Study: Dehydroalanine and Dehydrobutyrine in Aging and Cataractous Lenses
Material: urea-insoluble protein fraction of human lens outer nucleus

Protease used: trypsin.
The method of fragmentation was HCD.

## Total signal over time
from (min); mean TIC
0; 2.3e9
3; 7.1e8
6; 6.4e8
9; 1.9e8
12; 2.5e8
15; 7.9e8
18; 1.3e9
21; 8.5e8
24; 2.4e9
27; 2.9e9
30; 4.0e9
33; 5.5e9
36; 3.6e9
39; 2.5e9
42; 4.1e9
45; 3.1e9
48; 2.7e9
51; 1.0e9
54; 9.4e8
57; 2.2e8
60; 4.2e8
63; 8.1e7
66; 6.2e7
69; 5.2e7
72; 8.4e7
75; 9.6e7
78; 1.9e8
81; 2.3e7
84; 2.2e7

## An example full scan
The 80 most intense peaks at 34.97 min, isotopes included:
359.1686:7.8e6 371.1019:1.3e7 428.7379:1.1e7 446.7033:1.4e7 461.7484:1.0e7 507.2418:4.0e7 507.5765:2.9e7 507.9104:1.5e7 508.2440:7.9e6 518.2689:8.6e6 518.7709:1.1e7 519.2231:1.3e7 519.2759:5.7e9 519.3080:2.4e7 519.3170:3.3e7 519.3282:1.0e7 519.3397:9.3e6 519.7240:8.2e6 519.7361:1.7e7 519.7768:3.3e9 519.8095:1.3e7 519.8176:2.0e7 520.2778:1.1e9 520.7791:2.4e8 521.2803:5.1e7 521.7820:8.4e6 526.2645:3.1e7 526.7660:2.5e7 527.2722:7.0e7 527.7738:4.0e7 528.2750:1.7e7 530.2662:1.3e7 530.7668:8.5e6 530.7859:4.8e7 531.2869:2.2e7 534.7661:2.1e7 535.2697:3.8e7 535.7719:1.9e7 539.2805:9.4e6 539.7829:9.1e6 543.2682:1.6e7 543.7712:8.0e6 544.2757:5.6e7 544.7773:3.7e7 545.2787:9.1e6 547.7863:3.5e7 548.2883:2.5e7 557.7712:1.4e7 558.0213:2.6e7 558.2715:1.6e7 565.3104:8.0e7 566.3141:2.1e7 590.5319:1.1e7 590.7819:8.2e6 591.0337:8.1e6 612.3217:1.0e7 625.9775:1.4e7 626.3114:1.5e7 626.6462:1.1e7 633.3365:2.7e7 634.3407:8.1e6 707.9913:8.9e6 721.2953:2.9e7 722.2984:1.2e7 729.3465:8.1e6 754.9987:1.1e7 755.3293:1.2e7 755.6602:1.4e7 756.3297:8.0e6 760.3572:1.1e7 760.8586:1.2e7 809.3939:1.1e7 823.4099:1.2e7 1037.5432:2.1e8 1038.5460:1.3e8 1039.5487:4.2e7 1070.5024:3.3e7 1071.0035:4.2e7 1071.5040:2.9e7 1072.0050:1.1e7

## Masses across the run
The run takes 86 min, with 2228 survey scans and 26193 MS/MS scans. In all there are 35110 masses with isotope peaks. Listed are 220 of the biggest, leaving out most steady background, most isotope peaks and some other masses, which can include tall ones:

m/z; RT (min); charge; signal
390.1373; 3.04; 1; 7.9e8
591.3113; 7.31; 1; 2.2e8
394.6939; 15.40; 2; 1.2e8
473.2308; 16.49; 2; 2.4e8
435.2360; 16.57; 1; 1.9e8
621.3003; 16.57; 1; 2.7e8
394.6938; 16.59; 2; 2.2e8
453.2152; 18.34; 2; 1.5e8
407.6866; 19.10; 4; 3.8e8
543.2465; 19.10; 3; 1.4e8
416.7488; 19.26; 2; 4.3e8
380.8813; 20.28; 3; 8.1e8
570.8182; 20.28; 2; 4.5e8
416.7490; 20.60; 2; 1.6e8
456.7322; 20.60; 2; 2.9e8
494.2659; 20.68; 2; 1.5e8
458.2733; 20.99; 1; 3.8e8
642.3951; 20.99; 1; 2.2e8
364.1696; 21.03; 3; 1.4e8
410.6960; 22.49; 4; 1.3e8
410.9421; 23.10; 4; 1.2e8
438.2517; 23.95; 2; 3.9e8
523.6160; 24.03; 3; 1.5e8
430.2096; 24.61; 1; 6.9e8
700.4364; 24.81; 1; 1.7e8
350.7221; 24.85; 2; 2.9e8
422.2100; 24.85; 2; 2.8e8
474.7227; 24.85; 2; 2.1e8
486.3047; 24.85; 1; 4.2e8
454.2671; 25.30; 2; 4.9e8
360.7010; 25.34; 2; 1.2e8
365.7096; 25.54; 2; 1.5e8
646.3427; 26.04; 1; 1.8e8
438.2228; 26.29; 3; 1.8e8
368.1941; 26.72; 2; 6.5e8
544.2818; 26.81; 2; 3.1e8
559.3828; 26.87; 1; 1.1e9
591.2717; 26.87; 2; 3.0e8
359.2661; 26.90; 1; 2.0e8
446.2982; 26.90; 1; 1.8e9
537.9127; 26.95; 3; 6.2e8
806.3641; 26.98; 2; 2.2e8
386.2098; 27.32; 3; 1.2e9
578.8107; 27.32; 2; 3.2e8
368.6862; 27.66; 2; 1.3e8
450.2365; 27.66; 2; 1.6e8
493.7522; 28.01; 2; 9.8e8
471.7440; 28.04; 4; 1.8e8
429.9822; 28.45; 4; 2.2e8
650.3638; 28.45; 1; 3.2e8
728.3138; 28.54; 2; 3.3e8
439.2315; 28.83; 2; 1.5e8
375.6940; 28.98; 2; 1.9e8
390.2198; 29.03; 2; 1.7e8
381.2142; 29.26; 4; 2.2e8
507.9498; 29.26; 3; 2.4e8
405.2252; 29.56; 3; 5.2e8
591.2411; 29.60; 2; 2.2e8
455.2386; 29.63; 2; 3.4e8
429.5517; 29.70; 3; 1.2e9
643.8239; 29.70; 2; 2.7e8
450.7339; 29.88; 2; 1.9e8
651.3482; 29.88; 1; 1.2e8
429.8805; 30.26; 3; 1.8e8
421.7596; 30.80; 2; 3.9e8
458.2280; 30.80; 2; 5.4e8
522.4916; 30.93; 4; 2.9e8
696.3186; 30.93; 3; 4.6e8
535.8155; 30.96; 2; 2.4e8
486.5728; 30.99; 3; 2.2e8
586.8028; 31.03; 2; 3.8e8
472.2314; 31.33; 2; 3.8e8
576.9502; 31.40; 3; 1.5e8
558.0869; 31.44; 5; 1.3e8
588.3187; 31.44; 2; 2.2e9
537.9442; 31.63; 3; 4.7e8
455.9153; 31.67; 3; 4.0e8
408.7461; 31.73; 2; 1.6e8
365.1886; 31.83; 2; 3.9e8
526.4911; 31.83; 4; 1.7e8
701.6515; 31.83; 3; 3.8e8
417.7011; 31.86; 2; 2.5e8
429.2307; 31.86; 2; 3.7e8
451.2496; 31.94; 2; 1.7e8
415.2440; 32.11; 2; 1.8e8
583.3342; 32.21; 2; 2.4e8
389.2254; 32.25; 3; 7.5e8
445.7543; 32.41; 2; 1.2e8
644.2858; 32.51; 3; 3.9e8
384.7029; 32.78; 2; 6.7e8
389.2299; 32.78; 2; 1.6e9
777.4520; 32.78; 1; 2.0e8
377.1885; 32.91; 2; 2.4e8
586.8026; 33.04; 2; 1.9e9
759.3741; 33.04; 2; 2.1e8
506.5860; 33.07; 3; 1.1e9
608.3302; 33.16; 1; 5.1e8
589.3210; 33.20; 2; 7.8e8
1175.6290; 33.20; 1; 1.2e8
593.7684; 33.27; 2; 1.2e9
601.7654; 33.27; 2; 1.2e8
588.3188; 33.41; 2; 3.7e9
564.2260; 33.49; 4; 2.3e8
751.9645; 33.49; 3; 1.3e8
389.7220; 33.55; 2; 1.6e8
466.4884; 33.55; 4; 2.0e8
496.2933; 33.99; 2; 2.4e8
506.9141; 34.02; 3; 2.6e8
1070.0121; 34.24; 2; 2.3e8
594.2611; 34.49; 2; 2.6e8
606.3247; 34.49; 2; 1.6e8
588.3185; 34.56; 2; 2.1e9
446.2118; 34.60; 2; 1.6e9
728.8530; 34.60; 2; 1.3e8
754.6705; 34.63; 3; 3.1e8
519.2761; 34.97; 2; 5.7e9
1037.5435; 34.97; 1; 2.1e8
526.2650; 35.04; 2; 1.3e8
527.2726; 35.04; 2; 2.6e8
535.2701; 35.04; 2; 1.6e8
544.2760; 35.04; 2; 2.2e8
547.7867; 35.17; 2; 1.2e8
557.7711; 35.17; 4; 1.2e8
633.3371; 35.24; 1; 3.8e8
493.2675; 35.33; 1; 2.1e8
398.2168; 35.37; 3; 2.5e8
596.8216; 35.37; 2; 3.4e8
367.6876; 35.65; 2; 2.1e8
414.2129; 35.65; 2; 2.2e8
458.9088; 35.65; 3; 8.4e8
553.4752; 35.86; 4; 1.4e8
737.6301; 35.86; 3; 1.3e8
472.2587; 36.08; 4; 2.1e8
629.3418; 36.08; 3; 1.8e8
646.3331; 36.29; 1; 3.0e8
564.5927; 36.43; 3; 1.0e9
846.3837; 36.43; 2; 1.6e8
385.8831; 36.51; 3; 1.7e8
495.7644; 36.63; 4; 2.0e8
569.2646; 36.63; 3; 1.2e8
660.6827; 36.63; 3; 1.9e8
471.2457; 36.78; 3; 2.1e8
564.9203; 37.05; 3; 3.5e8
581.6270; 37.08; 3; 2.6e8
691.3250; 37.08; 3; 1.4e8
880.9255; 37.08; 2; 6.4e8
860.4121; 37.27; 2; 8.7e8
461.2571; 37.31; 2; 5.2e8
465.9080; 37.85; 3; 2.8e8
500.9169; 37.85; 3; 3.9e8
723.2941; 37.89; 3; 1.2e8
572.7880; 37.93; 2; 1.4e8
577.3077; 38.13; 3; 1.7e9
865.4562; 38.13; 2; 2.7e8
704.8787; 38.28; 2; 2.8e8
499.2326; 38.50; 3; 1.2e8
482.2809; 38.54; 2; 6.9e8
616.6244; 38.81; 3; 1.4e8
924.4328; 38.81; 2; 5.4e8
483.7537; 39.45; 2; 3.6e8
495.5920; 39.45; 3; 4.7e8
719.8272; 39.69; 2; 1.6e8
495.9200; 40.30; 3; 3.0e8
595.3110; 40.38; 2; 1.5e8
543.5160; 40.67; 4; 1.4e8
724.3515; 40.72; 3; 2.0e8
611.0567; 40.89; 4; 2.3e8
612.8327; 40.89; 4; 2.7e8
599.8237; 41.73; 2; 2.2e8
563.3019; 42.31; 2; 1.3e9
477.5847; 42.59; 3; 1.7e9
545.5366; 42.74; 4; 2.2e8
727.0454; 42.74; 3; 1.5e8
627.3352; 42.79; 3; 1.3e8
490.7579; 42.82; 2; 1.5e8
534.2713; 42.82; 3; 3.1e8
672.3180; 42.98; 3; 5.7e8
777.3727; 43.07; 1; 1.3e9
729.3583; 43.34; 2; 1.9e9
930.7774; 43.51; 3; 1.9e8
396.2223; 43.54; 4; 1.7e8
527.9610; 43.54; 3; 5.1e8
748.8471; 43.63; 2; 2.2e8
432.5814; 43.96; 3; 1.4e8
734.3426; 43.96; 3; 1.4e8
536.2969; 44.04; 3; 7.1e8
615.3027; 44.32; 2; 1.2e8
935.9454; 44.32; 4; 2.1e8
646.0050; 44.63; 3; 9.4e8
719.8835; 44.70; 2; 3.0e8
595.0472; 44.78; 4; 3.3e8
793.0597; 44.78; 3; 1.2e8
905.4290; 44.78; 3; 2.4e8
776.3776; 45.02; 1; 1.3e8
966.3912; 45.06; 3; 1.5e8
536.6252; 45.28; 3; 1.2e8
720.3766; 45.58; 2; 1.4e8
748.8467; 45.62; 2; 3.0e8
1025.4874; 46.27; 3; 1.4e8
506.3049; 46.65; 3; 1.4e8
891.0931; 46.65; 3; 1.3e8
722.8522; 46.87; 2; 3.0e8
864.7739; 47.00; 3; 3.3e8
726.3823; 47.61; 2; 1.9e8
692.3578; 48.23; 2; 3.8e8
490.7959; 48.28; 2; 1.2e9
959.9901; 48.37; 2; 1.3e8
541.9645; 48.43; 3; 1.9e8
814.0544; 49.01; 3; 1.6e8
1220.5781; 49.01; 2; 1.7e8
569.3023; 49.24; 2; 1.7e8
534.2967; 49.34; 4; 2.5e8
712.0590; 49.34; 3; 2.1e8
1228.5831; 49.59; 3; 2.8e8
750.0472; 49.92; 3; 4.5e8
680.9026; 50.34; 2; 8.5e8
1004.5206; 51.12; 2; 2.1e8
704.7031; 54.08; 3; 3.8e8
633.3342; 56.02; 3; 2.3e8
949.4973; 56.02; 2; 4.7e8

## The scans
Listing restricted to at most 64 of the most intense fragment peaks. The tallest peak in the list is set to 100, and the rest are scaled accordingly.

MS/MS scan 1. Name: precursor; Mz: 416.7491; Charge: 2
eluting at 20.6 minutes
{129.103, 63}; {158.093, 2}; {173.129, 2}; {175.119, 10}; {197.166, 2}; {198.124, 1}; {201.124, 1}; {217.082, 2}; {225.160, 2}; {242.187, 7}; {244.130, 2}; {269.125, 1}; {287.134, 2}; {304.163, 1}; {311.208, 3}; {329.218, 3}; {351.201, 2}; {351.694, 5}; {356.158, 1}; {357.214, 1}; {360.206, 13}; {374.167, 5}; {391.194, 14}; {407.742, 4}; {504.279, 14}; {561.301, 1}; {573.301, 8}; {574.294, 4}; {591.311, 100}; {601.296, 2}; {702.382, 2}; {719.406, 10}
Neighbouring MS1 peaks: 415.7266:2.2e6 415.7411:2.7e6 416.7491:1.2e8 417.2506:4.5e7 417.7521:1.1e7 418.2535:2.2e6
Labelled peaks: {"175.12": "y1+", "304.16": "y2+", "391.19": "y3+", "504.28": "y4+", "591.31": "y5+", "719.41": "y6+", "360.21": "y6++", "242.19": "b2+", "329.22": "b3+", "158.09": "y1-NH3+", "287.13": "y2-NH3+", "374.17": "y3-NH3+", "244.13": "y4-NH3++", "573.30": "y5-H2O+", "702.38": "y6-NH3+", "351.20": "y6-H2O++", "351.69": "y6-NH3++", "225.16": "b2-NH3+", "311.21": "b3-H2O+", "407.74": "precursor-H2O++", "173.13": "int. SI-CO", "201.12": "int. SI", "217.08": "int. SE"}
What it could be:
1. LKSISER 99%

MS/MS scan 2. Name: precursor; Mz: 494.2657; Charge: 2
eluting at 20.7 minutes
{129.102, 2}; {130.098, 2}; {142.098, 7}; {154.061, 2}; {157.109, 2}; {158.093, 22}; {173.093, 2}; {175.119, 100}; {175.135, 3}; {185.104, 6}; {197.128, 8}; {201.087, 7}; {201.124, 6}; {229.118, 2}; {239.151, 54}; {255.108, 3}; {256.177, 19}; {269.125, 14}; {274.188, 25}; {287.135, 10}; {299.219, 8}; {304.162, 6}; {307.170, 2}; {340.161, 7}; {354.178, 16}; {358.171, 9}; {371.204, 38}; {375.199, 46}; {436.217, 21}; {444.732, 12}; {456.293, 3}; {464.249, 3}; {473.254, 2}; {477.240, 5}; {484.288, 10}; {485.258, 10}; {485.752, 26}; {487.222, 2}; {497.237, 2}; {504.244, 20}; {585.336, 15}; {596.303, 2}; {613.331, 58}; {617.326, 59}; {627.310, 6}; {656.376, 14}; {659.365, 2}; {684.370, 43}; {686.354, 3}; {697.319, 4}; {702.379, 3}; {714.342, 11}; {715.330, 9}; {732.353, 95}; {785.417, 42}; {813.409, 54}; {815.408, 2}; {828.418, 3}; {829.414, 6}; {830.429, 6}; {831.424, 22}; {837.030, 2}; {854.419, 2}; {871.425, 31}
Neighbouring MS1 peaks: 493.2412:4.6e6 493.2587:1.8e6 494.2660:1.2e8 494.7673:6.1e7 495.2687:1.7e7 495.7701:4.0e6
Labelled peaks: {"175.12": "y1+", "304.16": "y2+", "375.20": "y3+", "504.24": "y4+", "617.33": "y5+", "732.35": "y6+", "444.73": "y7++", "256.18": "b2+", "371.20": "b3+", "484.29": "b4+", "613.33": "b5+", "307.17": "b5++", "684.37": "b6+", "813.41": "b7+", "157.11": "y1-H2O+", "158.09": "y1-NH3+", "287.14": "y2-NH3+", "358.17": "y3-NH3+", "714.34": "y6-H2O+", "715.33": "y6-NH3+", "871.43": "y7-NH3+", "436.22": "y7-NH3++", "239.15": "b2-NH3+", "354.18": "b3-NH3+", "596.30": "b5-NH3+", "456.29": "a4+", "585.34": "a5+", "656.38": "a6+", "785.42": "a7+", "485.26": "precursor-H2O++", "485.75": "precursor-NH3++", "173.09": "int. EA-CO", "201.09": "int. EA", "201.12": "int. DL-CO", "229.12": "int. DL"}
What it could be:
1. VRDLEAER 99%

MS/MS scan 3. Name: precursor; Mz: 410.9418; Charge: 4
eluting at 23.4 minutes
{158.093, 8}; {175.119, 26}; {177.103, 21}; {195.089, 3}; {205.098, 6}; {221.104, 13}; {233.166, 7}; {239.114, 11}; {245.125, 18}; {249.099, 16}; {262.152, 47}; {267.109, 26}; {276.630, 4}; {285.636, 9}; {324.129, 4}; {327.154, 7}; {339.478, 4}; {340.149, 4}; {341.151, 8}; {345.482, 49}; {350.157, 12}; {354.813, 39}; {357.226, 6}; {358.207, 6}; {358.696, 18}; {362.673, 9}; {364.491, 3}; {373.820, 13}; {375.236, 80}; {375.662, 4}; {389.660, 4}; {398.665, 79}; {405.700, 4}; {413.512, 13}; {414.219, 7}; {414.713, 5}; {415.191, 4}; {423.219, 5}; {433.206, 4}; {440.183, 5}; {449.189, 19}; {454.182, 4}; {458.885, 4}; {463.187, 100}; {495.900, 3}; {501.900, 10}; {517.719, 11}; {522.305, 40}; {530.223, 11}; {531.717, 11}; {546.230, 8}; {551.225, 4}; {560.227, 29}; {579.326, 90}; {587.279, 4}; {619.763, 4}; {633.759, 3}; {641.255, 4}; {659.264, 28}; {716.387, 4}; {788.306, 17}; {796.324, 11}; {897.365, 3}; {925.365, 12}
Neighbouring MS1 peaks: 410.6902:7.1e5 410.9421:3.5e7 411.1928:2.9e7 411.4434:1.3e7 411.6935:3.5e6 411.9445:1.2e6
Labelled peaks: {"175.12": "y1+", "262.15": "y2+", "375.24": "y3+", "522.31": "y4+", "579.33": "y5+", "716.39": "y6+", "358.70": "y6++", "423.22": "y7++", "458.89": "y11+++", "501.90": "y12+++", "267.11": "b2+", "276.63": "b4++", "341.15": "b5++", "796.32": "b6+", "398.67": "b6++", "925.37": "b7+", "463.19": "b7++", "531.72": "b8++", "354.81": "b8+++", "560.23": "b9++", "373.82": "b9+++", "633.76": "b10++", "158.09": "y1-NH3+", "245.13": "y2-NH3+", "357.23": "y3-H2O+", "358.21": "y3-NH3+", "249.10": "b2-H2O+", "389.66": "b6-H2O++", "454.18": "b7-H2O++", "551.23": "b9-H2O++", "239.11": "a2+", "897.37": "a7+", "177.10": "int. GF-CO", "195.09": "int. HG", "205.10": "int. GF", "324.13": "int. EHG", "415.19": "int. EER", "530.22": "int. ERQ(deam)D"}
What it could be:
1. HEERQ(deam)DEHGFISR 98%

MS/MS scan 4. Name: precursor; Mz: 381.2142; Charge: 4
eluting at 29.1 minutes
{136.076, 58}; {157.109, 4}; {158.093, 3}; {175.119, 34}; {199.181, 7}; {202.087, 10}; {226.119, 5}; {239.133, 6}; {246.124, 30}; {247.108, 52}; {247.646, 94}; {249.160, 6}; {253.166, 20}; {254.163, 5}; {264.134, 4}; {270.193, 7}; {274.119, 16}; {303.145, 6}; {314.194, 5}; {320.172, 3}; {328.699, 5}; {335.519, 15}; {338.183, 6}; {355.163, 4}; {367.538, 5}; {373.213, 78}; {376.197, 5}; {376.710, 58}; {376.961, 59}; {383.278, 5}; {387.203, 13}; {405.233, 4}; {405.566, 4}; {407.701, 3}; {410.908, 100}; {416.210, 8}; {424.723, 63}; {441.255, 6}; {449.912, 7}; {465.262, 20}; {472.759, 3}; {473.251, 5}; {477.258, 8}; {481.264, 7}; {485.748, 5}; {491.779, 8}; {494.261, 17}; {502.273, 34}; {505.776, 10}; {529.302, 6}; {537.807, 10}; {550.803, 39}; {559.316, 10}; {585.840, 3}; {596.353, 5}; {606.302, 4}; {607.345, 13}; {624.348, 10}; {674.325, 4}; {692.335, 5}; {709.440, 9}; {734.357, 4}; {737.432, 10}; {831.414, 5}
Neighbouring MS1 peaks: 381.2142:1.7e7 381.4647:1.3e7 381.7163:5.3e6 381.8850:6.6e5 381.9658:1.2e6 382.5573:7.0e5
Labelled peaks: {"175.12": "y1+", "247.65": "y3++", "376.20": "y5++", "424.72": "y6++", "335.52": "y7+++", "559.32": "y8++", "373.21": "y8+++", "410.91": "y9+++", "465.26": "y10+++", "449.91": "b10+++", "157.11": "y1-H2O+", "158.09": "y1-NH3+", "314.19": "y2-NH3+", "477.26": "y3-NH3+", "239.13": "y3-NH3++", "606.30": "y4-NH3+", "734.36": "y5-NH3+", "831.41": "y6-NH3+", "416.21": "y6-NH3++", "494.26": "y7-NH3++", "550.80": "y8-NH3++", "607.35": "y9-NH3++", "274.12": "b2-H2O+", "387.20": "b3-H2O+", "328.70": "b5-H2O++", "441.26": "b7-H2O++", "505.78": "b8-H2O++", "264.13": "a2+", "376.71": "precursor-H2O++++", "376.96": "precursor-NH3++++", "226.12": "int. PQ", "254.16": "int. RP", "270.19": "int. LR", "320.17": "int. YR", "355.16": "int. PQE", "383.28": "int. LLR", "674.33": "int. PQEYR", "136.08": "immonium Y"}
What it could be:
1. QYLLRPQEYRR 99%

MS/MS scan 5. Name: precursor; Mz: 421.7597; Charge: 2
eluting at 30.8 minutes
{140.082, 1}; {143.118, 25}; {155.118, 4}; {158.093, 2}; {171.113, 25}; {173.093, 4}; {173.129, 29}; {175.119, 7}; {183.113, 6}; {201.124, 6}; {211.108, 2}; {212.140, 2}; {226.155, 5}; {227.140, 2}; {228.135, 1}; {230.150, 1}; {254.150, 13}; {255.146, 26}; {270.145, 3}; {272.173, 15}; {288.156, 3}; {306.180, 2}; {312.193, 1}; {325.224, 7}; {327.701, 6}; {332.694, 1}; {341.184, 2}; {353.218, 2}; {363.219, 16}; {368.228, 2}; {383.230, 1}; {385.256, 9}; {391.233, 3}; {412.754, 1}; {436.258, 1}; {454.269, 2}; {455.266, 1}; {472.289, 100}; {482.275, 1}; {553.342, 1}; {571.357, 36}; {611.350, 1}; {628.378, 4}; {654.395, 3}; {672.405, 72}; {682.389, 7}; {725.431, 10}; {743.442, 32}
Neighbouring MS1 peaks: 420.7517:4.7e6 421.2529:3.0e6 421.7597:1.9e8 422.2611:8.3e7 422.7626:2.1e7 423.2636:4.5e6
Labelled peaks: {"175.12": "y1+", "272.17": "y2+", "385.26": "y3+", "472.29": "y4+", "571.36": "y5+", "672.41": "y6+", "743.44": "y7+", "171.11": "b2+", "158.09": "y1-NH3+", "255.15": "y2-NH3+", "368.23": "y3-NH3+", "455.27": "y4-NH3+", "228.14": "y4-NH3++", "654.40": "y6-H2O+", "327.70": "y6-H2O++", "725.43": "y7-H2O+", "363.22": "y7-H2O++", "254.15": "b3-H2O+", "353.22": "b4-H2O+", "143.12": "a2+", "412.75": "precursor-H2O++", "173.09": "int. AT", "173.13": "int. TV-CO", "183.11": "int. TV-H2O", "201.12": "int. TV", "270.15": "int. TVS-H2O", "288.16": "int. TVS"}
What it could be:
1. VATVSLPR 99%

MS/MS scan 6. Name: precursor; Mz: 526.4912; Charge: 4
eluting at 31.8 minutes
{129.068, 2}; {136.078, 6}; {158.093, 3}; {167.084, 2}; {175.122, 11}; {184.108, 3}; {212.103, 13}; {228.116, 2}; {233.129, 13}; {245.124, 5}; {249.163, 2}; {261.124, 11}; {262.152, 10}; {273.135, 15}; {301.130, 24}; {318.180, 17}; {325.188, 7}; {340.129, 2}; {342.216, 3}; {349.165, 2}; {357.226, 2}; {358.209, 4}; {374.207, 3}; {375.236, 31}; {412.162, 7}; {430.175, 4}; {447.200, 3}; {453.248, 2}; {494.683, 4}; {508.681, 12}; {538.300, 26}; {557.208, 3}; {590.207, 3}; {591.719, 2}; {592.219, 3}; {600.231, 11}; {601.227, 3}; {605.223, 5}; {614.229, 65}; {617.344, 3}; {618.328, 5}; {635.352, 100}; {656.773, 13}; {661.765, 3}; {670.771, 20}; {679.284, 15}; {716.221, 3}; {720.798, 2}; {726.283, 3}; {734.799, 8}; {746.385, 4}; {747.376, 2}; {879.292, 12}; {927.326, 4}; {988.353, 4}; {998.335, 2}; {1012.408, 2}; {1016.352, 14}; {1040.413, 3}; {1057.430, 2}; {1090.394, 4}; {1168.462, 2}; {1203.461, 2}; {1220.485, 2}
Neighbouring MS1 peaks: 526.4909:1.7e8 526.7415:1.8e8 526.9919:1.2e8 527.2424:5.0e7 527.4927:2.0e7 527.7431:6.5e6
Labelled peaks: {"175.12": "y1+", "262.15": "y2+", "375.24": "y3+", "538.30": "y4+", "635.35": "y5+", "318.18": "y5++", "301.13": "b2+", "430.18": "b3+", "590.21": "b4+", "879.29": "b7+", "1016.35": "b8+", "508.68": "b8++", "557.21": "b9++", "614.23": "b10++", "670.77": "b11++", "734.80": "b12++", "158.09": "y1-NH3+", "245.12": "y2-NH3+", "357.23": "y3-H2O+", "358.21": "y3-NH3+", "617.34": "y5-H2O+", "618.33": "y5-NH3+", "746.39": "y6-NH3+", "412.16": "b3-H2O+", "998.34": "b8-H2O+", "605.22": "b10-H2O++", "661.77": "b11-H2O++", "726.28": "b12-NH3++", "273.14": "a2+", "988.35": "a8+", "184.11": "int. PN-CO", "212.10": "int. PN", "233.13": "int. PY-CO", "261.12": "int. PY", "325.19": "int. PNL", "349.17": "int. HPN", "374.21": "int. PYL", "453.25": "int. PNLQ", "136.08": "immonium Y"}
What it could be:
1. HYEC(cam)SSDHPNLQPYLSR 99%

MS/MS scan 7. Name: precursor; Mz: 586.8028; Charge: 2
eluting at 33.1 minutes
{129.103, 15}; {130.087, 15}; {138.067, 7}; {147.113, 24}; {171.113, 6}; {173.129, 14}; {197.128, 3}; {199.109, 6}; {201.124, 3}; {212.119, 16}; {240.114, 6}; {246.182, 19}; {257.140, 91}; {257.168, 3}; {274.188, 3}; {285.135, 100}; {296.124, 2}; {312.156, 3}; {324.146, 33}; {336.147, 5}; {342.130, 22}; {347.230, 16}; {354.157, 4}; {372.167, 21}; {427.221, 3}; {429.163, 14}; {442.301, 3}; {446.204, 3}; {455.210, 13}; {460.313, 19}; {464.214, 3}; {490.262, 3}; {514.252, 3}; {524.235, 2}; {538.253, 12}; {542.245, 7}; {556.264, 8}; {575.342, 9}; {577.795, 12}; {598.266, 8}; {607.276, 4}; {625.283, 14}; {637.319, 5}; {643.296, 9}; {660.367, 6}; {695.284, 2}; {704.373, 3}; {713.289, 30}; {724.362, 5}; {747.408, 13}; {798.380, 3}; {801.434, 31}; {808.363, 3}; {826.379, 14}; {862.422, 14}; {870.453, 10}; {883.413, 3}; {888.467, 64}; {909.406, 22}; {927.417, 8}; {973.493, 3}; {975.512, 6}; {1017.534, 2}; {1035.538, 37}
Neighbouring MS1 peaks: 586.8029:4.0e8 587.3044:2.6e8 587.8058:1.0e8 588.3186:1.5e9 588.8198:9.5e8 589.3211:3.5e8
Labelled peaks: {"147.11": "y1+", "246.18": "y2+", "347.23": "y3+", "460.31": "y4+", "575.34": "y5+", "801.43": "y7+", "888.47": "y8+", "1035.54": "y9+", "285.14": "b2+", "372.17": "b3+", "598.27": "b5+", "713.29": "b6+", "826.38": "b7+", "927.42": "b8+", "464.21": "b8++", "129.10": "y1-H2O+", "130.09": "y1-NH3+", "442.30": "y4-H2O+", "870.45": "y8-H2O+", "1017.53": "y9-H2O+", "354.16": "b3-H2O+", "695.28": "b6-H2O+", "808.36": "b7-H2O+", "909.41": "b8-H2O+", "455.21": "b8-H2O++", "257.14": "a2+", "798.38": "a7+", "577.80": "precursor-H2O++", "173.13": "int. TV-CO", "201.12": "int. TV", "342.13": "int. PED", "429.16": "int. SPED", "556.26": "int. PEDLT"}
What it could be:
1. HFSPEDLTVK 99%

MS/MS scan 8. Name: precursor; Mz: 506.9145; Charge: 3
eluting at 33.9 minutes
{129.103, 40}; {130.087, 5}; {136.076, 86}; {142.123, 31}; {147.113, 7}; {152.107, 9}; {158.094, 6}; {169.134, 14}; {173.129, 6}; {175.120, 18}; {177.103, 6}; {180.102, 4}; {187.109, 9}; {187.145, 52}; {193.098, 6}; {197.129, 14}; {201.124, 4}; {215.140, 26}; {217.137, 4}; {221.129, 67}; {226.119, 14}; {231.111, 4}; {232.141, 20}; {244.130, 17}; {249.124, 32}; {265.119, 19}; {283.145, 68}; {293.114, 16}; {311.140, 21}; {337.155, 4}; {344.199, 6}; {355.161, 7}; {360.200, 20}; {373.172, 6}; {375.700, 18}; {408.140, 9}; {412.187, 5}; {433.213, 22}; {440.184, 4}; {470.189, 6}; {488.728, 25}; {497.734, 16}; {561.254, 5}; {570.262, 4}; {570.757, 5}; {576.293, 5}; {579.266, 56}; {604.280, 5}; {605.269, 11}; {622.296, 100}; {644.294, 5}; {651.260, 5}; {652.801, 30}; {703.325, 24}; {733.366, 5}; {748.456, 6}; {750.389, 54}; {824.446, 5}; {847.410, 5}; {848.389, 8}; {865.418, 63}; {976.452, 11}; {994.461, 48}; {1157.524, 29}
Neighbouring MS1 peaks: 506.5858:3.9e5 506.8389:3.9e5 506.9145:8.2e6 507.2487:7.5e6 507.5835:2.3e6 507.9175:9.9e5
Labelled peaks: {"175.12": "y1+", "232.14": "y2+", "360.20": "y3+", "622.30": "y5+", "750.39": "y6+", "375.70": "y6++", "865.42": "y7+", "433.21": "y7++", "994.46": "y8+", "497.73": "y8++", "1157.52": "y9+", "579.27": "y9++", "652.80": "y10++", "703.33": "y11++", "215.14": "b2+", "644.29": "b10++", "158.09": "y1-NH3+", "605.27": "y5-NH3+", "733.37": "y6-NH3+", "847.41": "y7-H2O+", "848.39": "y7-NH3+", "976.45": "y8-H2O+", "488.73": "y8-H2O++", "570.26": "y9-H2O++", "570.76": "y9-NH3++", "197.13": "b2-H2O+", "344.20": "b3-H2O+", "187.15": "a2+", "221.13": "int. TF-CO", "231.11": "int. TF-H2O", "244.13": "int. DK", "249.12": "int. TF", "265.12": "int. YE-CO", "283.15": "int. FY-CO", "293.11": "int. YE", "311.14": "int. FY", "355.16": "int. EDK-H2O", "373.17": "int. EDK", "408.14": "int. YED", "412.19": "int. TFY", "440.18": "int. FYE", "136.08": "immonium Y"}
What it could be:
1. ITFYEDKN(deam)FQGR 80%
2. ITFYEDKNFQ(deam)GR 10%

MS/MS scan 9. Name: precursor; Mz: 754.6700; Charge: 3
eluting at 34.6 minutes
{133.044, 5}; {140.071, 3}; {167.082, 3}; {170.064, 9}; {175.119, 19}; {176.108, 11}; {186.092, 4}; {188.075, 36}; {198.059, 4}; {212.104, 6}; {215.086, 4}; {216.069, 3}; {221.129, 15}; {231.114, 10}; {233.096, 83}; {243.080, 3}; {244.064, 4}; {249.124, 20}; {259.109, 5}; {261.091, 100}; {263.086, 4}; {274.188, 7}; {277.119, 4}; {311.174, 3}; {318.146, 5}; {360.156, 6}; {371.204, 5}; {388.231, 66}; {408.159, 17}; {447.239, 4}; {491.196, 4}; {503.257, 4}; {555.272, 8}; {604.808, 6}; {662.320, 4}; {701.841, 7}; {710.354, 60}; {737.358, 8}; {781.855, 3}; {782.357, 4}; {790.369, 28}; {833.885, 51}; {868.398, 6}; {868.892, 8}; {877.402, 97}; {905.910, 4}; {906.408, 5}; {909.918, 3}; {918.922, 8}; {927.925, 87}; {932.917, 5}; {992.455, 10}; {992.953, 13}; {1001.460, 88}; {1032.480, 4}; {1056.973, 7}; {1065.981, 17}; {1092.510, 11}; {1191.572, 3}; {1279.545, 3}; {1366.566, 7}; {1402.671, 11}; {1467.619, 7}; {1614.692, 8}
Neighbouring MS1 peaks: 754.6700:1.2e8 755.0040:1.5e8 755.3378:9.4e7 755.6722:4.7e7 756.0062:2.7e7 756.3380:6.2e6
Labelled peaks: {"175.12": "y1+", "274.19": "y2+", "388.23": "y3+", "503.26": "y4+", "737.36": "y6+", "447.24": "y7++", "555.27": "y9++", "604.81": "y10++", "710.35": "y12++", "790.37": "y13++", "833.89": "y14++", "877.40": "y15++", "927.93": "y16++", "1001.46": "y17++", "1065.98": "y18++", "261.09": "b2+", "408.16": "b3+", "371.20": "y3-NH3+", "1092.51": "y9-NH3+", "1191.57": "y10-NH3+", "1402.67": "y12-NH3+", "701.84": "y12-NH3++", "781.86": "y13-NH3++", "868.40": "y15-H2O++", "868.89": "y15-NH3++", "918.92": "y16-H2O++", "992.46": "y17-H2O++", "992.95": "y17-NH3++", "1056.97": "y18-H2O++", "243.08": "b2-H2O+", "491.20": "b4-H2O+", "233.10": "a2+", "212.10": "int. PN", "221.13": "int. FT-CO", "231.11": "int. FT-H2O", "249.12": "int. FT", "259.11": "int. EF-H2O", "277.12": "int. EF", "311.17": "int. PNV", "133.04": "immonium C(cam)", "782.36": "y13-NH3++ 13C"}
What it could be:
1. MEFTSSC(cam)PNVSERSFDNVR 99%

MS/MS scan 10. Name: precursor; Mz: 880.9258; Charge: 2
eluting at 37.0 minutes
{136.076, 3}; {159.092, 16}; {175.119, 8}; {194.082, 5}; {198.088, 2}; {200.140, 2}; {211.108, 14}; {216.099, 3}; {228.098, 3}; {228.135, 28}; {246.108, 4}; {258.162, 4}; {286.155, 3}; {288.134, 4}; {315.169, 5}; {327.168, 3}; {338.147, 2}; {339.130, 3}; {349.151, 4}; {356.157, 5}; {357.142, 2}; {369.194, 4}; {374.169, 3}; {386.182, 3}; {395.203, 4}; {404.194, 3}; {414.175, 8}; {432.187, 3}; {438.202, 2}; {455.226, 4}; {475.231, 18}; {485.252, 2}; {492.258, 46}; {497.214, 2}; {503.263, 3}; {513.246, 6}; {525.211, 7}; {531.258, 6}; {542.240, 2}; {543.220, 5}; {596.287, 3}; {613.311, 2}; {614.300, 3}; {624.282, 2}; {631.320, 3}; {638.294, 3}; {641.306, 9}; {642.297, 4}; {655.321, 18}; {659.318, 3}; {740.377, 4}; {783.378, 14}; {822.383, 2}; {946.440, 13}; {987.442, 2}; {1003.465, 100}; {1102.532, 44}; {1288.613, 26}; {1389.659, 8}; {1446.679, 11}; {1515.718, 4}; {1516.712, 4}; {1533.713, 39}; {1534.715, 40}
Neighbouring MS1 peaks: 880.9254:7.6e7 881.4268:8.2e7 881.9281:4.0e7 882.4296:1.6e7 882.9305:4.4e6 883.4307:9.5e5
Labelled peaks: {"175.12": "y1+", "395.20": "y3+", "492.26": "y4+", "655.32": "y5+", "783.38": "y6+", "946.44": "y7+", "1003.47": "y8+", "1102.53": "y9+", "1288.61": "y10+", "1389.66": "y11+", "1446.68": "y12+", "1533.71": "y13+", "228.14": "b2+", "315.17": "b3+", "659.32": "b6+", "475.23": "y4-NH3+", "638.29": "y5-NH3+", "822.38": "y14-H2O++", "211.11": "b2-NH3+", "455.23": "b5-H2O+", "641.31": "b6-H2O+", "740.38": "b7-H2O+", "200.14": "a2+", "631.32": "a6+", "198.09": "int. QS-H2O", "216.10": "int. QS", "228.10": "int. SGT-H2O", "246.11": "int. SGT", "258.16": "int. WV-CO", "286.16": "int. WV", "288.13": "int. TW", "349.15": "int. GYQ", "374.17": "int. QSGT", "432.19": "int. SGTW", "136.08": "immonium Y", "159.09": "immonium W", "1534.72": "y13+ 13C"}
What it could be:
1. VQSGTWVGYQYPGYR 99%

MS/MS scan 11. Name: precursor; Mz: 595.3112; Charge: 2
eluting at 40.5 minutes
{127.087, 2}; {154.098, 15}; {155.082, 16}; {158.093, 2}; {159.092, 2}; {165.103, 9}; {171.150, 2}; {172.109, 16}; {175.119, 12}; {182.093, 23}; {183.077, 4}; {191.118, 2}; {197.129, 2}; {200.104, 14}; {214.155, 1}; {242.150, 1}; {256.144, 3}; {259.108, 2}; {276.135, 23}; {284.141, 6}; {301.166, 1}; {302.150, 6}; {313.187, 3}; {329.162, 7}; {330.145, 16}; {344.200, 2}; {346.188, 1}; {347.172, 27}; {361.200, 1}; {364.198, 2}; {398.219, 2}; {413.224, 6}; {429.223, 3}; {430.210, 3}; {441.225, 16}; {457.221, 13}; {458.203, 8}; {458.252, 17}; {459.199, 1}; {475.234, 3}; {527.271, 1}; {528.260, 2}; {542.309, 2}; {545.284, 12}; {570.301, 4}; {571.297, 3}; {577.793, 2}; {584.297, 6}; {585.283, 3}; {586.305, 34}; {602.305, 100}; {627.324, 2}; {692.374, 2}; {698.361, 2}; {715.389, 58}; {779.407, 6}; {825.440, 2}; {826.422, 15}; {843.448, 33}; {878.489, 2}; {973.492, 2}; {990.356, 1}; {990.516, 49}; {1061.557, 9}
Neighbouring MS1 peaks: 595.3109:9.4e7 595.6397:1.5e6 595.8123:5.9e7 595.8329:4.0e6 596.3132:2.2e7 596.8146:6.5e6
Labelled peaks: {"175.12": "y1+", "361.20": "y2+", "458.25": "y3+", "545.28": "y4+", "602.31": "y5+", "715.39": "y6+", "843.45": "y7+", "990.52": "y8+", "1061.56": "y9+", "200.10": "b2+", "347.17": "b3+", "475.23": "b4+", "158.09": "y1-NH3+", "441.23": "y3-NH3+", "527.27": "y4-H2O+", "528.26": "y4-NH3+", "584.30": "y5-H2O+", "585.28": "y5-NH3+", "698.36": "y6-NH3+", "825.44": "y7-H2O+", "826.42": "y7-NH3+", "413.22": "y7-H2O++", "973.49": "y8-NH3+", "182.09": "b2-H2O+", "183.08": "b2-NH3+", "329.16": "b3-H2O+", "330.15": "b3-NH3+", "457.22": "b4-H2O+", "458.20": "b4-NH3+", "570.30": "b5-H2O+", "627.32": "b6-H2O+", "172.11": "a2+", "586.31": "precursor-H2O++", "214.16": "int. QI-CO", "242.15": "int. QI", "256.14": "int. PW-CO", "276.14": "int. FQ", "284.14": "int. PW", "159.09": "immonium W"}
What it could be:
1. QAFQIGSPWR 99%

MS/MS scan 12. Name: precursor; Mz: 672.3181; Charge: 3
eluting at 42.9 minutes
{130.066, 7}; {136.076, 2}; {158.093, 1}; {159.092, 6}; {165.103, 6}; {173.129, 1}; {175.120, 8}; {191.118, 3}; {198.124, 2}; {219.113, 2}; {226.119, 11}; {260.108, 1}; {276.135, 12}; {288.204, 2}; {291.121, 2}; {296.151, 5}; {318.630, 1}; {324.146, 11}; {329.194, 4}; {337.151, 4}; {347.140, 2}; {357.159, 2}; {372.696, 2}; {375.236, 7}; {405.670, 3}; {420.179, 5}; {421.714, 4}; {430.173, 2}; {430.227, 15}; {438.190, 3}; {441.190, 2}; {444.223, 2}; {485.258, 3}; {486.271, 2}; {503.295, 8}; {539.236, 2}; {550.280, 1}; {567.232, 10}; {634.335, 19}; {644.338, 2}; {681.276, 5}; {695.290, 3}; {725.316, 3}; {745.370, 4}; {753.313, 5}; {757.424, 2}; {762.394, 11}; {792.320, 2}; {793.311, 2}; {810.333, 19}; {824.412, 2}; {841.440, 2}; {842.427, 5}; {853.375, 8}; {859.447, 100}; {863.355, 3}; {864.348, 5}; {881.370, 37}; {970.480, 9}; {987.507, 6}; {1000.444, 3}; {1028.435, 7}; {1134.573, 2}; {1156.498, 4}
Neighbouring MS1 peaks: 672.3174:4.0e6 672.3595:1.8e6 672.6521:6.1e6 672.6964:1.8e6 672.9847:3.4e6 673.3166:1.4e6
Labelled peaks: {"175.12": "y1+", "288.20": "y2+", "375.24": "y3+", "503.30": "y4+", "634.34": "y5+", "762.39": "y6+", "859.45": "y7+", "430.23": "y7++", "987.51": "y8+", "1134.57": "y9+", "324.15": "b2+", "438.19": "b3+", "567.23": "b4+", "753.31": "b5+", "810.33": "b6+", "405.67": "b6++", "881.37": "b7+", "441.19": "b7++", "1028.44": "b8+", "1156.50": "b9+", "158.09": "y1-NH3+", "486.27": "y4-NH3+", "745.37": "y6-NH3+", "372.70": "y6-H2O++", "841.44": "y7-H2O+", "842.43": "y7-NH3+", "421.71": "y7-NH3++", "970.48": "y8-NH3+", "420.18": "b3-H2O+", "792.32": "b6-H2O+", "793.31": "b6-NH3+", "863.36": "b7-H2O+", "864.35": "b7-NH3+", "296.15": "a2+", "539.24": "a4+", "725.32": "a5+", "853.38": "a7+", "1000.44": "a8+", "191.12": "int. AF-CO", "198.12": "int. QP-CO", "219.11": "int. AF", "226.12": "int. QP", "260.11": "int. QM", "276.14": "int. FQ", "347.14": "int. MQS", "357.16": "int. PQM", "430.17": "int. WNE", "444.22": "int. AFQP", "159.09": "immonium W"}
What it could be:
1. HWNEWGAFQPQMQSLR 99%

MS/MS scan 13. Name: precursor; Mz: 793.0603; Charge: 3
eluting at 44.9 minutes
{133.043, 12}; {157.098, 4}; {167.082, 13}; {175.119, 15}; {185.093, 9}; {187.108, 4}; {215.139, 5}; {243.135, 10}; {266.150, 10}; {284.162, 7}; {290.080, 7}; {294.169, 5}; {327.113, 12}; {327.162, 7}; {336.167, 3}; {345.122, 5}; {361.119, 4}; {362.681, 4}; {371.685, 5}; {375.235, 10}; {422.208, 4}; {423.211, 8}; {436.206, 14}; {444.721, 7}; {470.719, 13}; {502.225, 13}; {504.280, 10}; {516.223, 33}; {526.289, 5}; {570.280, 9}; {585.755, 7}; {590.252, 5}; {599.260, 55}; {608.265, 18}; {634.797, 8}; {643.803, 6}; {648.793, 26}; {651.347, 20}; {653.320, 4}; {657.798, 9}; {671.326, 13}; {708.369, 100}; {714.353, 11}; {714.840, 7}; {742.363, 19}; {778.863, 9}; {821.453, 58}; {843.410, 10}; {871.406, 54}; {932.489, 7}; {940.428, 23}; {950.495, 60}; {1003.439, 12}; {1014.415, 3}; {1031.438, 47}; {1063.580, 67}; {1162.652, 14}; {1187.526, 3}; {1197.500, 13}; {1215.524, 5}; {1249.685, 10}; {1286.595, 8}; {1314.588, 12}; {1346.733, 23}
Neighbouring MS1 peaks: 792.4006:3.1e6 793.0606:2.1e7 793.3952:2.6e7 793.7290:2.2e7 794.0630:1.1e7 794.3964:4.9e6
Labelled peaks: {"175.12": "y1+", "375.24": "y3+", "504.28": "y4+", "651.35": "y5+", "708.37": "y6+", "821.45": "y7+", "950.50": "y8+", "1063.58": "y9+", "1162.65": "y10+", "1249.69": "y11+", "1346.73": "y12+", "294.17": "b2+", "423.21": "b3+", "570.28": "b4+", "671.33": "b5+", "336.17": "b5++", "742.36": "b6+", "371.69": "b6++", "871.41": "b7+", "436.21": "b7++", "1031.44": "b8+", "516.22": "b8++", "1215.52": "b10+", "608.27": "b10++", "1314.59": "b11+", "657.80": "b11++", "778.86": "b13++", "932.49": "y8-H2O+", "653.32": "b5-H2O+", "327.16": "b5-H2O++", "362.68": "b6-H2O++", "1014.42": "b8-NH3+", "599.26": "b10-H2O++", "648.79": "b11-H2O++", "843.41": "a7+", "1003.44": "a8+", "1187.53": "a10+", "1286.60": "a11+", "157.10": "int. PS-CO", "167.08": "int. PS-H2O", "185.09": "int. PS", "187.11": "int. SV", "215.14": "int. LE-CO", "243.14": "int. LE", "266.15": "int. PSV-H2O", "284.16": "int. PSV", "290.08": "int. EC(cam)", "327.11": "int. C(cam)PS-H2O", "345.12": "int. C(cam)PS", "361.12": "int. AEC(cam)", "526.29": "int. PSVLE", "133.04": "immonium C(cam)"}
What it could be:
1. RHEFTAEC(cam)PSVLELGFETVR 99%

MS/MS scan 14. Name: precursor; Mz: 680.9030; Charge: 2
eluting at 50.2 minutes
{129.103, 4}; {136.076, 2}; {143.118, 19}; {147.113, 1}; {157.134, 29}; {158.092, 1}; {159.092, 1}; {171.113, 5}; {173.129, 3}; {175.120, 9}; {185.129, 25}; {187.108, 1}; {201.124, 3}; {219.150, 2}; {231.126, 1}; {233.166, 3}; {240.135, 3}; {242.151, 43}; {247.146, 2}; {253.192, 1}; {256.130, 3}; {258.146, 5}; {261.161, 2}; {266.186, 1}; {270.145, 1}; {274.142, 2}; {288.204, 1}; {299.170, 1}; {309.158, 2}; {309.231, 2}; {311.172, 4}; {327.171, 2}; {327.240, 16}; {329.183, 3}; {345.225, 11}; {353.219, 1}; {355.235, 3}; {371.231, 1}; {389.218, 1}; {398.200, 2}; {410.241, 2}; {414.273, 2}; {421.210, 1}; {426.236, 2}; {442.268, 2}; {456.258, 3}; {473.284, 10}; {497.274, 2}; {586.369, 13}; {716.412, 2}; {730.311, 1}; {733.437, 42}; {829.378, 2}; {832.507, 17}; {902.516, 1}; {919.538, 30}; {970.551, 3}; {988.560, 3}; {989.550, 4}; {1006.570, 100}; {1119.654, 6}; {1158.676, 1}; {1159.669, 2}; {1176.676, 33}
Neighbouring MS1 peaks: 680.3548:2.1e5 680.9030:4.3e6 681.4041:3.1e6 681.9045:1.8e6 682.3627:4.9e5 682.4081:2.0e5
Labelled peaks: {"175.12": "y1+", "288.20": "y2+", "345.23": "y3+", "473.28": "y4+", "586.37": "y5+", "733.44": "y6+", "832.51": "y7+", "919.54": "y8+", "1006.57": "y9+", "1119.65": "y10+", "1176.68": "y11+", "185.13": "b2+", "242.15": "b3+", "355.24": "b4+", "442.27": "b5+", "158.09": "y1-NH3+", "456.26": "y4-NH3+", "716.41": "y6-NH3+", "902.52": "y8-NH3+", "988.56": "y9-H2O+", "989.55": "y9-NH3+", "1158.68": "y11-H2O+", "157.13": "a2+", "327.24": "a4+", "414.27": "a5+", "143.12": "int. LG-CO", "171.11": "int. LG", "173.13": "int. IS-CO", "187.11": "int. SV", "201.12": "int. IS", "219.15": "int. VF-CO", "233.17": "int. FL-CO", "240.14": "int. GIS-H2O", "247.15": "int. VF", "256.13": "int. SSV-H2O", "258.15": "int. GIS", "261.16": "int. FL", "274.14": "int. SSV", "299.17": "int. LQG", "371.23": "int. LGIS", "389.22": "int. FLQ", "421.21": "int. SSVF", "1159.67": "y11-H2O+ 13C"}
What it could be:
1. ALGISSVFLQGLR 99%

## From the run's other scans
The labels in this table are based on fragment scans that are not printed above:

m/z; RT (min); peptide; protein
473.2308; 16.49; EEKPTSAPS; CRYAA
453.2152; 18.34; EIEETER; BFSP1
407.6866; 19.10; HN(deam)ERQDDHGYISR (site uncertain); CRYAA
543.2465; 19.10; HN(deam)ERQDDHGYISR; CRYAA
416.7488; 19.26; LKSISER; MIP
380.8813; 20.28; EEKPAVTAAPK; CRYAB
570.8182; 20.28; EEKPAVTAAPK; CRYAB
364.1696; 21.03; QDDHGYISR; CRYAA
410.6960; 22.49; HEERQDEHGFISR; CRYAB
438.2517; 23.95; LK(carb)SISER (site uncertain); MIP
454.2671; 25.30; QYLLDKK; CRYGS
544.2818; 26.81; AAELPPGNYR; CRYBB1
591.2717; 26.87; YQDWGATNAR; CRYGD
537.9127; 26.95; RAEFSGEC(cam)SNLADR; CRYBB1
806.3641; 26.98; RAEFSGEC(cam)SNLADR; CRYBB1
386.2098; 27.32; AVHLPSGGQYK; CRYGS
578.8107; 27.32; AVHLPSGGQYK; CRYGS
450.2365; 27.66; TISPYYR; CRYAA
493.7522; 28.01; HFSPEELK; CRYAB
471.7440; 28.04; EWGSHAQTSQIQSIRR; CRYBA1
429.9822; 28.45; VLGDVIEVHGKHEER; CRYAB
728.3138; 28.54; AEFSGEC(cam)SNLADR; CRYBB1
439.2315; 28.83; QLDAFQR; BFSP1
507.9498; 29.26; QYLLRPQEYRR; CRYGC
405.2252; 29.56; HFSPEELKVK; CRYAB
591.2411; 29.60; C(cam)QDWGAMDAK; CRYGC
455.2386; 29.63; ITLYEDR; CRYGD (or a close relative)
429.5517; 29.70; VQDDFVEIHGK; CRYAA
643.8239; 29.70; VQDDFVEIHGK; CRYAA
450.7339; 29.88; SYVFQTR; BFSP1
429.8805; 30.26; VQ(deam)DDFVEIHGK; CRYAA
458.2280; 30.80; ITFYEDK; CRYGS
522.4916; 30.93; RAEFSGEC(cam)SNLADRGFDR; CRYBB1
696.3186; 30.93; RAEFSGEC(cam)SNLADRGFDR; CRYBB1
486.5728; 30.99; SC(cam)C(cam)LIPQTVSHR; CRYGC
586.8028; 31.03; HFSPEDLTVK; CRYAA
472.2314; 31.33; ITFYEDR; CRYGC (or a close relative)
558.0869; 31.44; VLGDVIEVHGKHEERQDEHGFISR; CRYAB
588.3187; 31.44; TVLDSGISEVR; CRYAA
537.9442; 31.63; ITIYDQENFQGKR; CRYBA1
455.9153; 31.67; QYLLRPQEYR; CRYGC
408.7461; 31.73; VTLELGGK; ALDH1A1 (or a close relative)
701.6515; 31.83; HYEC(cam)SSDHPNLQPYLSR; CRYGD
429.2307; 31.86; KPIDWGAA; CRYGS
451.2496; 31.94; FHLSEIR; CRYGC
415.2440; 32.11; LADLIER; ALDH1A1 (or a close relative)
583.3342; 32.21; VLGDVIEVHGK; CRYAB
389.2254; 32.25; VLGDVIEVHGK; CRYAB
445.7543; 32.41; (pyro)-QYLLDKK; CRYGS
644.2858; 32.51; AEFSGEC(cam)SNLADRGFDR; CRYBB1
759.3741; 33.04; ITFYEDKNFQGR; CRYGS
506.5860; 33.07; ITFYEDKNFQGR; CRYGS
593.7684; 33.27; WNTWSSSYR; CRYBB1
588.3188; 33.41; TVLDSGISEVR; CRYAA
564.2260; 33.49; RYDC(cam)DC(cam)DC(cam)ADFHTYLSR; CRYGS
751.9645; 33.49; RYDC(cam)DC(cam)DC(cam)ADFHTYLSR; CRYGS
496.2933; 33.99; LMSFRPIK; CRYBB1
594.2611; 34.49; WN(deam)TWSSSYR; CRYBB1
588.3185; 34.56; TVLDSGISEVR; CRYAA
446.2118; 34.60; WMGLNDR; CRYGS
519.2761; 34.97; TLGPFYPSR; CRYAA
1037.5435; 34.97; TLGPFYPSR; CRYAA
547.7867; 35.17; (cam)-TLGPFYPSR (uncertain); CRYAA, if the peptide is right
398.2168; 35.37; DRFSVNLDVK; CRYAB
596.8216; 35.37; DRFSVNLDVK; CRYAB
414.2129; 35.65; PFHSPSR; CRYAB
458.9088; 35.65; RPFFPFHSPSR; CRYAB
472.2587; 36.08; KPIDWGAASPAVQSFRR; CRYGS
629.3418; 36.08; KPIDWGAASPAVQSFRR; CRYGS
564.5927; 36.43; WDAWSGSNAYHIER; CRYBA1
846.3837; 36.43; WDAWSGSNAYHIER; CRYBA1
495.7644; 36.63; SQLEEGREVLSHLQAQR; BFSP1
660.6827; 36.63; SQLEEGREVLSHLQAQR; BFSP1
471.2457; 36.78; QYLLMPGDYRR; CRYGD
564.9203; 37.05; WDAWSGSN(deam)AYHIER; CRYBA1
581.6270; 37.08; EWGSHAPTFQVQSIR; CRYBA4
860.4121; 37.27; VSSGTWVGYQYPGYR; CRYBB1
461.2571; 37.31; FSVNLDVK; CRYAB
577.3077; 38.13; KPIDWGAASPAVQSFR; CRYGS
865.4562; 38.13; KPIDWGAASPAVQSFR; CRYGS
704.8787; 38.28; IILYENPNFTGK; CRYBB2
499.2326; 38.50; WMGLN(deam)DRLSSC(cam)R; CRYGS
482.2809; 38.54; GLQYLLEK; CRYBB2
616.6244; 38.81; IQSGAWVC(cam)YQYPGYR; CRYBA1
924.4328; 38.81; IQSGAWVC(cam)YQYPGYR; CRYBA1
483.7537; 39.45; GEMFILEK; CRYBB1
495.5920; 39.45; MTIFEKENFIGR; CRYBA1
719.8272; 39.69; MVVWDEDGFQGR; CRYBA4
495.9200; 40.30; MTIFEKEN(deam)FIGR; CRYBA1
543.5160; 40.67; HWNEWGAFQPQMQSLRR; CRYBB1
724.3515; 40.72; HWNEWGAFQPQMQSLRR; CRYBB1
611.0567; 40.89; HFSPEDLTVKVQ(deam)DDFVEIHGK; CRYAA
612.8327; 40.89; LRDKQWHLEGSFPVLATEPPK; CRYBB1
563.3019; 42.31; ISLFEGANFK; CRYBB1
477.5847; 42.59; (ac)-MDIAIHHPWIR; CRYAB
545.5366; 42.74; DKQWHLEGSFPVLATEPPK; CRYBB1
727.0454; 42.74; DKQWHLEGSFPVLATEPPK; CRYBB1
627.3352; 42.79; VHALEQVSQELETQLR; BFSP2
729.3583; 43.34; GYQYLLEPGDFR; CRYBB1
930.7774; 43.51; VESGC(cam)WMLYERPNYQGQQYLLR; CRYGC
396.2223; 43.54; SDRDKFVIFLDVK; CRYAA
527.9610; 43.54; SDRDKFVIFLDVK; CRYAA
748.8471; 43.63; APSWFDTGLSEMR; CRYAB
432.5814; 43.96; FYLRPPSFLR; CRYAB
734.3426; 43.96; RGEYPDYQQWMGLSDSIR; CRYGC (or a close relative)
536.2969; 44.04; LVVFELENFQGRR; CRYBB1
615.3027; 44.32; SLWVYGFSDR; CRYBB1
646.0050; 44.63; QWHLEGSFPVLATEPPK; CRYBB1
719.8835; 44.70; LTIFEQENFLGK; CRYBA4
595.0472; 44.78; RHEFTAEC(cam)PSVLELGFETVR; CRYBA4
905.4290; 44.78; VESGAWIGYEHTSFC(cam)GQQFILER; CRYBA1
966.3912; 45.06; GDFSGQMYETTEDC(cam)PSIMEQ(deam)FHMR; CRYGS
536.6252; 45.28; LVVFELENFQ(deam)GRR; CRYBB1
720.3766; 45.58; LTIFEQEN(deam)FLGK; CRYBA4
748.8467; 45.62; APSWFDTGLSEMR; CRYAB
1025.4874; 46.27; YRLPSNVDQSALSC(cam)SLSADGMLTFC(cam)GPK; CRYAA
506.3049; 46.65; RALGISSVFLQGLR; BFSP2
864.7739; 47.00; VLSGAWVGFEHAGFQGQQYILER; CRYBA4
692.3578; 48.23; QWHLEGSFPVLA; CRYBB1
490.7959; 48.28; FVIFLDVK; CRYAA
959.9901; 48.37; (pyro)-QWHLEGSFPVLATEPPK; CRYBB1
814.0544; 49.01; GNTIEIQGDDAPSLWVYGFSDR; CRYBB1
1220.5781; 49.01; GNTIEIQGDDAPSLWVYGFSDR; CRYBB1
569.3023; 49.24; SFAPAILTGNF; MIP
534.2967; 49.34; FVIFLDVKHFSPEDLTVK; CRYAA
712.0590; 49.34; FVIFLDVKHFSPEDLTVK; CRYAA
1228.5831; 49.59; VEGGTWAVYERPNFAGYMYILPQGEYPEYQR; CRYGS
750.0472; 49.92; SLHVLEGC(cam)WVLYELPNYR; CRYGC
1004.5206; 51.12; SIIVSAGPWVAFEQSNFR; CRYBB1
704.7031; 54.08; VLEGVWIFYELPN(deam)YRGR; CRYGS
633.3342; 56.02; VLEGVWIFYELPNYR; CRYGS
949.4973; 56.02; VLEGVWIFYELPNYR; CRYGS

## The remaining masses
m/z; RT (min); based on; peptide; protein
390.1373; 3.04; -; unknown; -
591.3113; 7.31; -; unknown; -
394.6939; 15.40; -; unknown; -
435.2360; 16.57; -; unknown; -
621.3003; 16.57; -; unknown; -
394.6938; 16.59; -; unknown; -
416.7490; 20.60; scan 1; LKSISER; MIP
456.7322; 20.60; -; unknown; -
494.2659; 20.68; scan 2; VRDLEAER; BFSP1
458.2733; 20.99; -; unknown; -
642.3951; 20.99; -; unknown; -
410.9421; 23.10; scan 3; HEERQ(deam)DEHGFISR; CRYAB
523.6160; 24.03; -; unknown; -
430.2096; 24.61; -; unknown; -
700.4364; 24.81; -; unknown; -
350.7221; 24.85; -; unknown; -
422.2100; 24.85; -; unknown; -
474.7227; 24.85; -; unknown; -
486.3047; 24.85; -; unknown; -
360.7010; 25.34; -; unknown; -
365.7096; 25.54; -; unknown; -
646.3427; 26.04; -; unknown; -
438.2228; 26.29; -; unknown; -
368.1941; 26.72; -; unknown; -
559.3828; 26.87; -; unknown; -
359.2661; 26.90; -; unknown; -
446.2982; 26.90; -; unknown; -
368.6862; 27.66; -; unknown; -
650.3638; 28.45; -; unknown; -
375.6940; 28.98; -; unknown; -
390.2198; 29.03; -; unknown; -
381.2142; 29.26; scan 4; QYLLRPQEYRR; CRYGC
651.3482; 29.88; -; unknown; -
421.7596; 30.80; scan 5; VATVSLPR; Trypsin (P00761) of Sus scrofa, a contaminant
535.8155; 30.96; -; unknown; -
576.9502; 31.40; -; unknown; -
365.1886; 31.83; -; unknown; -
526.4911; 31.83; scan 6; HYEC(cam)SSDHPNLQPYLSR; CRYGD
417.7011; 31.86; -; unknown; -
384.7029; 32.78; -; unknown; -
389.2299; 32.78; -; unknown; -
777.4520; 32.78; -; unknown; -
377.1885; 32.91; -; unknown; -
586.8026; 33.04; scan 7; HFSPEDLTVK; CRYAA
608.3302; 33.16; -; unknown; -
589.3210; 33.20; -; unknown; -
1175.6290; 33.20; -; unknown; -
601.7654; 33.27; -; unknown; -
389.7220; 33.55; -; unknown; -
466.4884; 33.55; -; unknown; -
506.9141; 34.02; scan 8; ITFYEDKN(deam)FQGR (site uncertain); CRYGS
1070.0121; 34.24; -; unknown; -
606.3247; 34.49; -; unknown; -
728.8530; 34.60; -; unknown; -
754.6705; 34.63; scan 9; MEFTSSC(cam)PNVSERSFDNVR; CRYBA1
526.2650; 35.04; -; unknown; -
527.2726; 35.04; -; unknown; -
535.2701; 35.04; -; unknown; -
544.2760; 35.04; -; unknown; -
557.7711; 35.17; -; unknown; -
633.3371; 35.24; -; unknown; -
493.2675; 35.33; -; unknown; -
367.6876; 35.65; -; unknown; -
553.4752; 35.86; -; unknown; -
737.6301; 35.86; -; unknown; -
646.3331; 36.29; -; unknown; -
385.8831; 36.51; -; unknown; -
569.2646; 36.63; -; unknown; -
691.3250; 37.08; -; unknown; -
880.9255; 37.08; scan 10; VQSGTWVGYQYPGYR; CRYBB2
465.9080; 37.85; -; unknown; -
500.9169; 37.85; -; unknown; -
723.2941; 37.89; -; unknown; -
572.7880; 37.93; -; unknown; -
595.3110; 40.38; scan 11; QAFQIGSPWR; ALDH1A1
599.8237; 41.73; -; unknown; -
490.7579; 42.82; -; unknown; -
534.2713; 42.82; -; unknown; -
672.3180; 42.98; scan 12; HWNEWGAFQPQMQSLR; CRYBB1
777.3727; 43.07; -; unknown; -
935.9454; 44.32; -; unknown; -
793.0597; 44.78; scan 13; RHEFTAEC(cam)PSVLELGFETVR; CRYBA4
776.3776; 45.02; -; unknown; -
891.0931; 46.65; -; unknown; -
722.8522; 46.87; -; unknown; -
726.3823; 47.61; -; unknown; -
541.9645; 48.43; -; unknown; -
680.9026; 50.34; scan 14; ALGISSVFLQGLR; BFSP2

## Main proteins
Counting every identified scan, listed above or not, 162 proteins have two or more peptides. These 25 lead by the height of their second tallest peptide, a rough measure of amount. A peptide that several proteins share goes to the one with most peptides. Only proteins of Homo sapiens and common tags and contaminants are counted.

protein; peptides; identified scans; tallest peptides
Alpha-crystallin A chain (CRYAA, P02489); 99; 1039; 5.7e9 3.7e9 1.9e9
Beta-crystallin B1 (CRYBB1, P53674); 83; 708; 2.7e9 1.9e9 1.3e9
Gamma-crystallin S (CRYGS, P22914); 52; 465; 1.7e9 1.6e9 1.2e9
Beta-crystallin A3 (CRYBA1, P05813); 43; 309; 1.4e9 1.0e9 8.1e8
Alpha-crystallin B chain (CRYAB, P02511); 92; 923; 1.7e9 9.8e8 8.4e8
Beta-crystallin B2 (CRYBB2, P43320); 38; 180; 6.9e8 6.4e8 3.3e8
Gamma-crystallin C (CRYGC, P07315); 29; 168; 4.5e8 4.0e8 3.8e8
Gamma-crystallin D (CRYGD, P07320); 29; 160; 3.8e8 3.4e8 3.0e8
Beta-crystallin A4 (CRYBA4, P53673); 33; 148; 5.2e8 3.3e8 3.0e8
Filensin (BFSP1, Q12934); 54; 228; 2.0e8 1.9e8 1.5e8
Lens fiber major intrinsic protein (MIP, P30301); 9; 57; 4.3e8 1.7e8 1.1e8
Aldehyde dehydrogenase 1A1 (ALDH1A1, P00352); 41; 147; 1.8e8 1.6e8 1.5e8
Phakinin (BFSP2, Q13515); 46; 173; 8.5e8 1.4e8 1.3e8
Gap junction alpha-3 protein (GJA3, Q9Y6H8); 12; 43; 1.0e8 8.9e7 7.5e7
Lens fiber membrane intrinsic protein (LIM2, P55344); 4; 18; 9.1e7 8.1e7 1.7e7
Ras-related C3 botulinum toxin substrate 1 (RAC1, P63000); 11; 30; 9.3e7 8.0e7 5.3e7
Actin, cytoplasmic 2 (ACTG1, P63261) (or a close relative); 23; 47; 1.2e8 7.9e7 7.7e7
Lactase-like protein (LCTL, Q6UWM7); 19; 66; 7.5e7 6.1e7 5.0e7
Keratin, type II cytoskeletal 1 (KRT1, P04264), a common contaminant; 40; 73; 8.4e7 5.7e7 5.4e7
Gamma-crystallin B (CRYGB, P07316); 7; 20; 5.9e7 5.6e7 3.5e7
Lengsin (LGSN, Q5TDP6); 9; 19; 5.6e7 4.9e7 4.8e7
Keratin, type I cytoskeletal 9 (KRT9, P35527), a common contaminant; 25; 42; 4.8e7 4.7e7 3.0e7
Phosphoglycerate kinase 1 (PGK1, P00558); 16; 38; 4.7e7 4.3e7 2.9e7
Carbonyl reductase [NADPH] 1 (CBR1, P16152); 18; 37; 6.0e7 4.0e7 2.7e7
Trypsin (P00761, Sus scrofa), a common contaminant; 3; 12; 3.9e8 3.9e7 1.6e7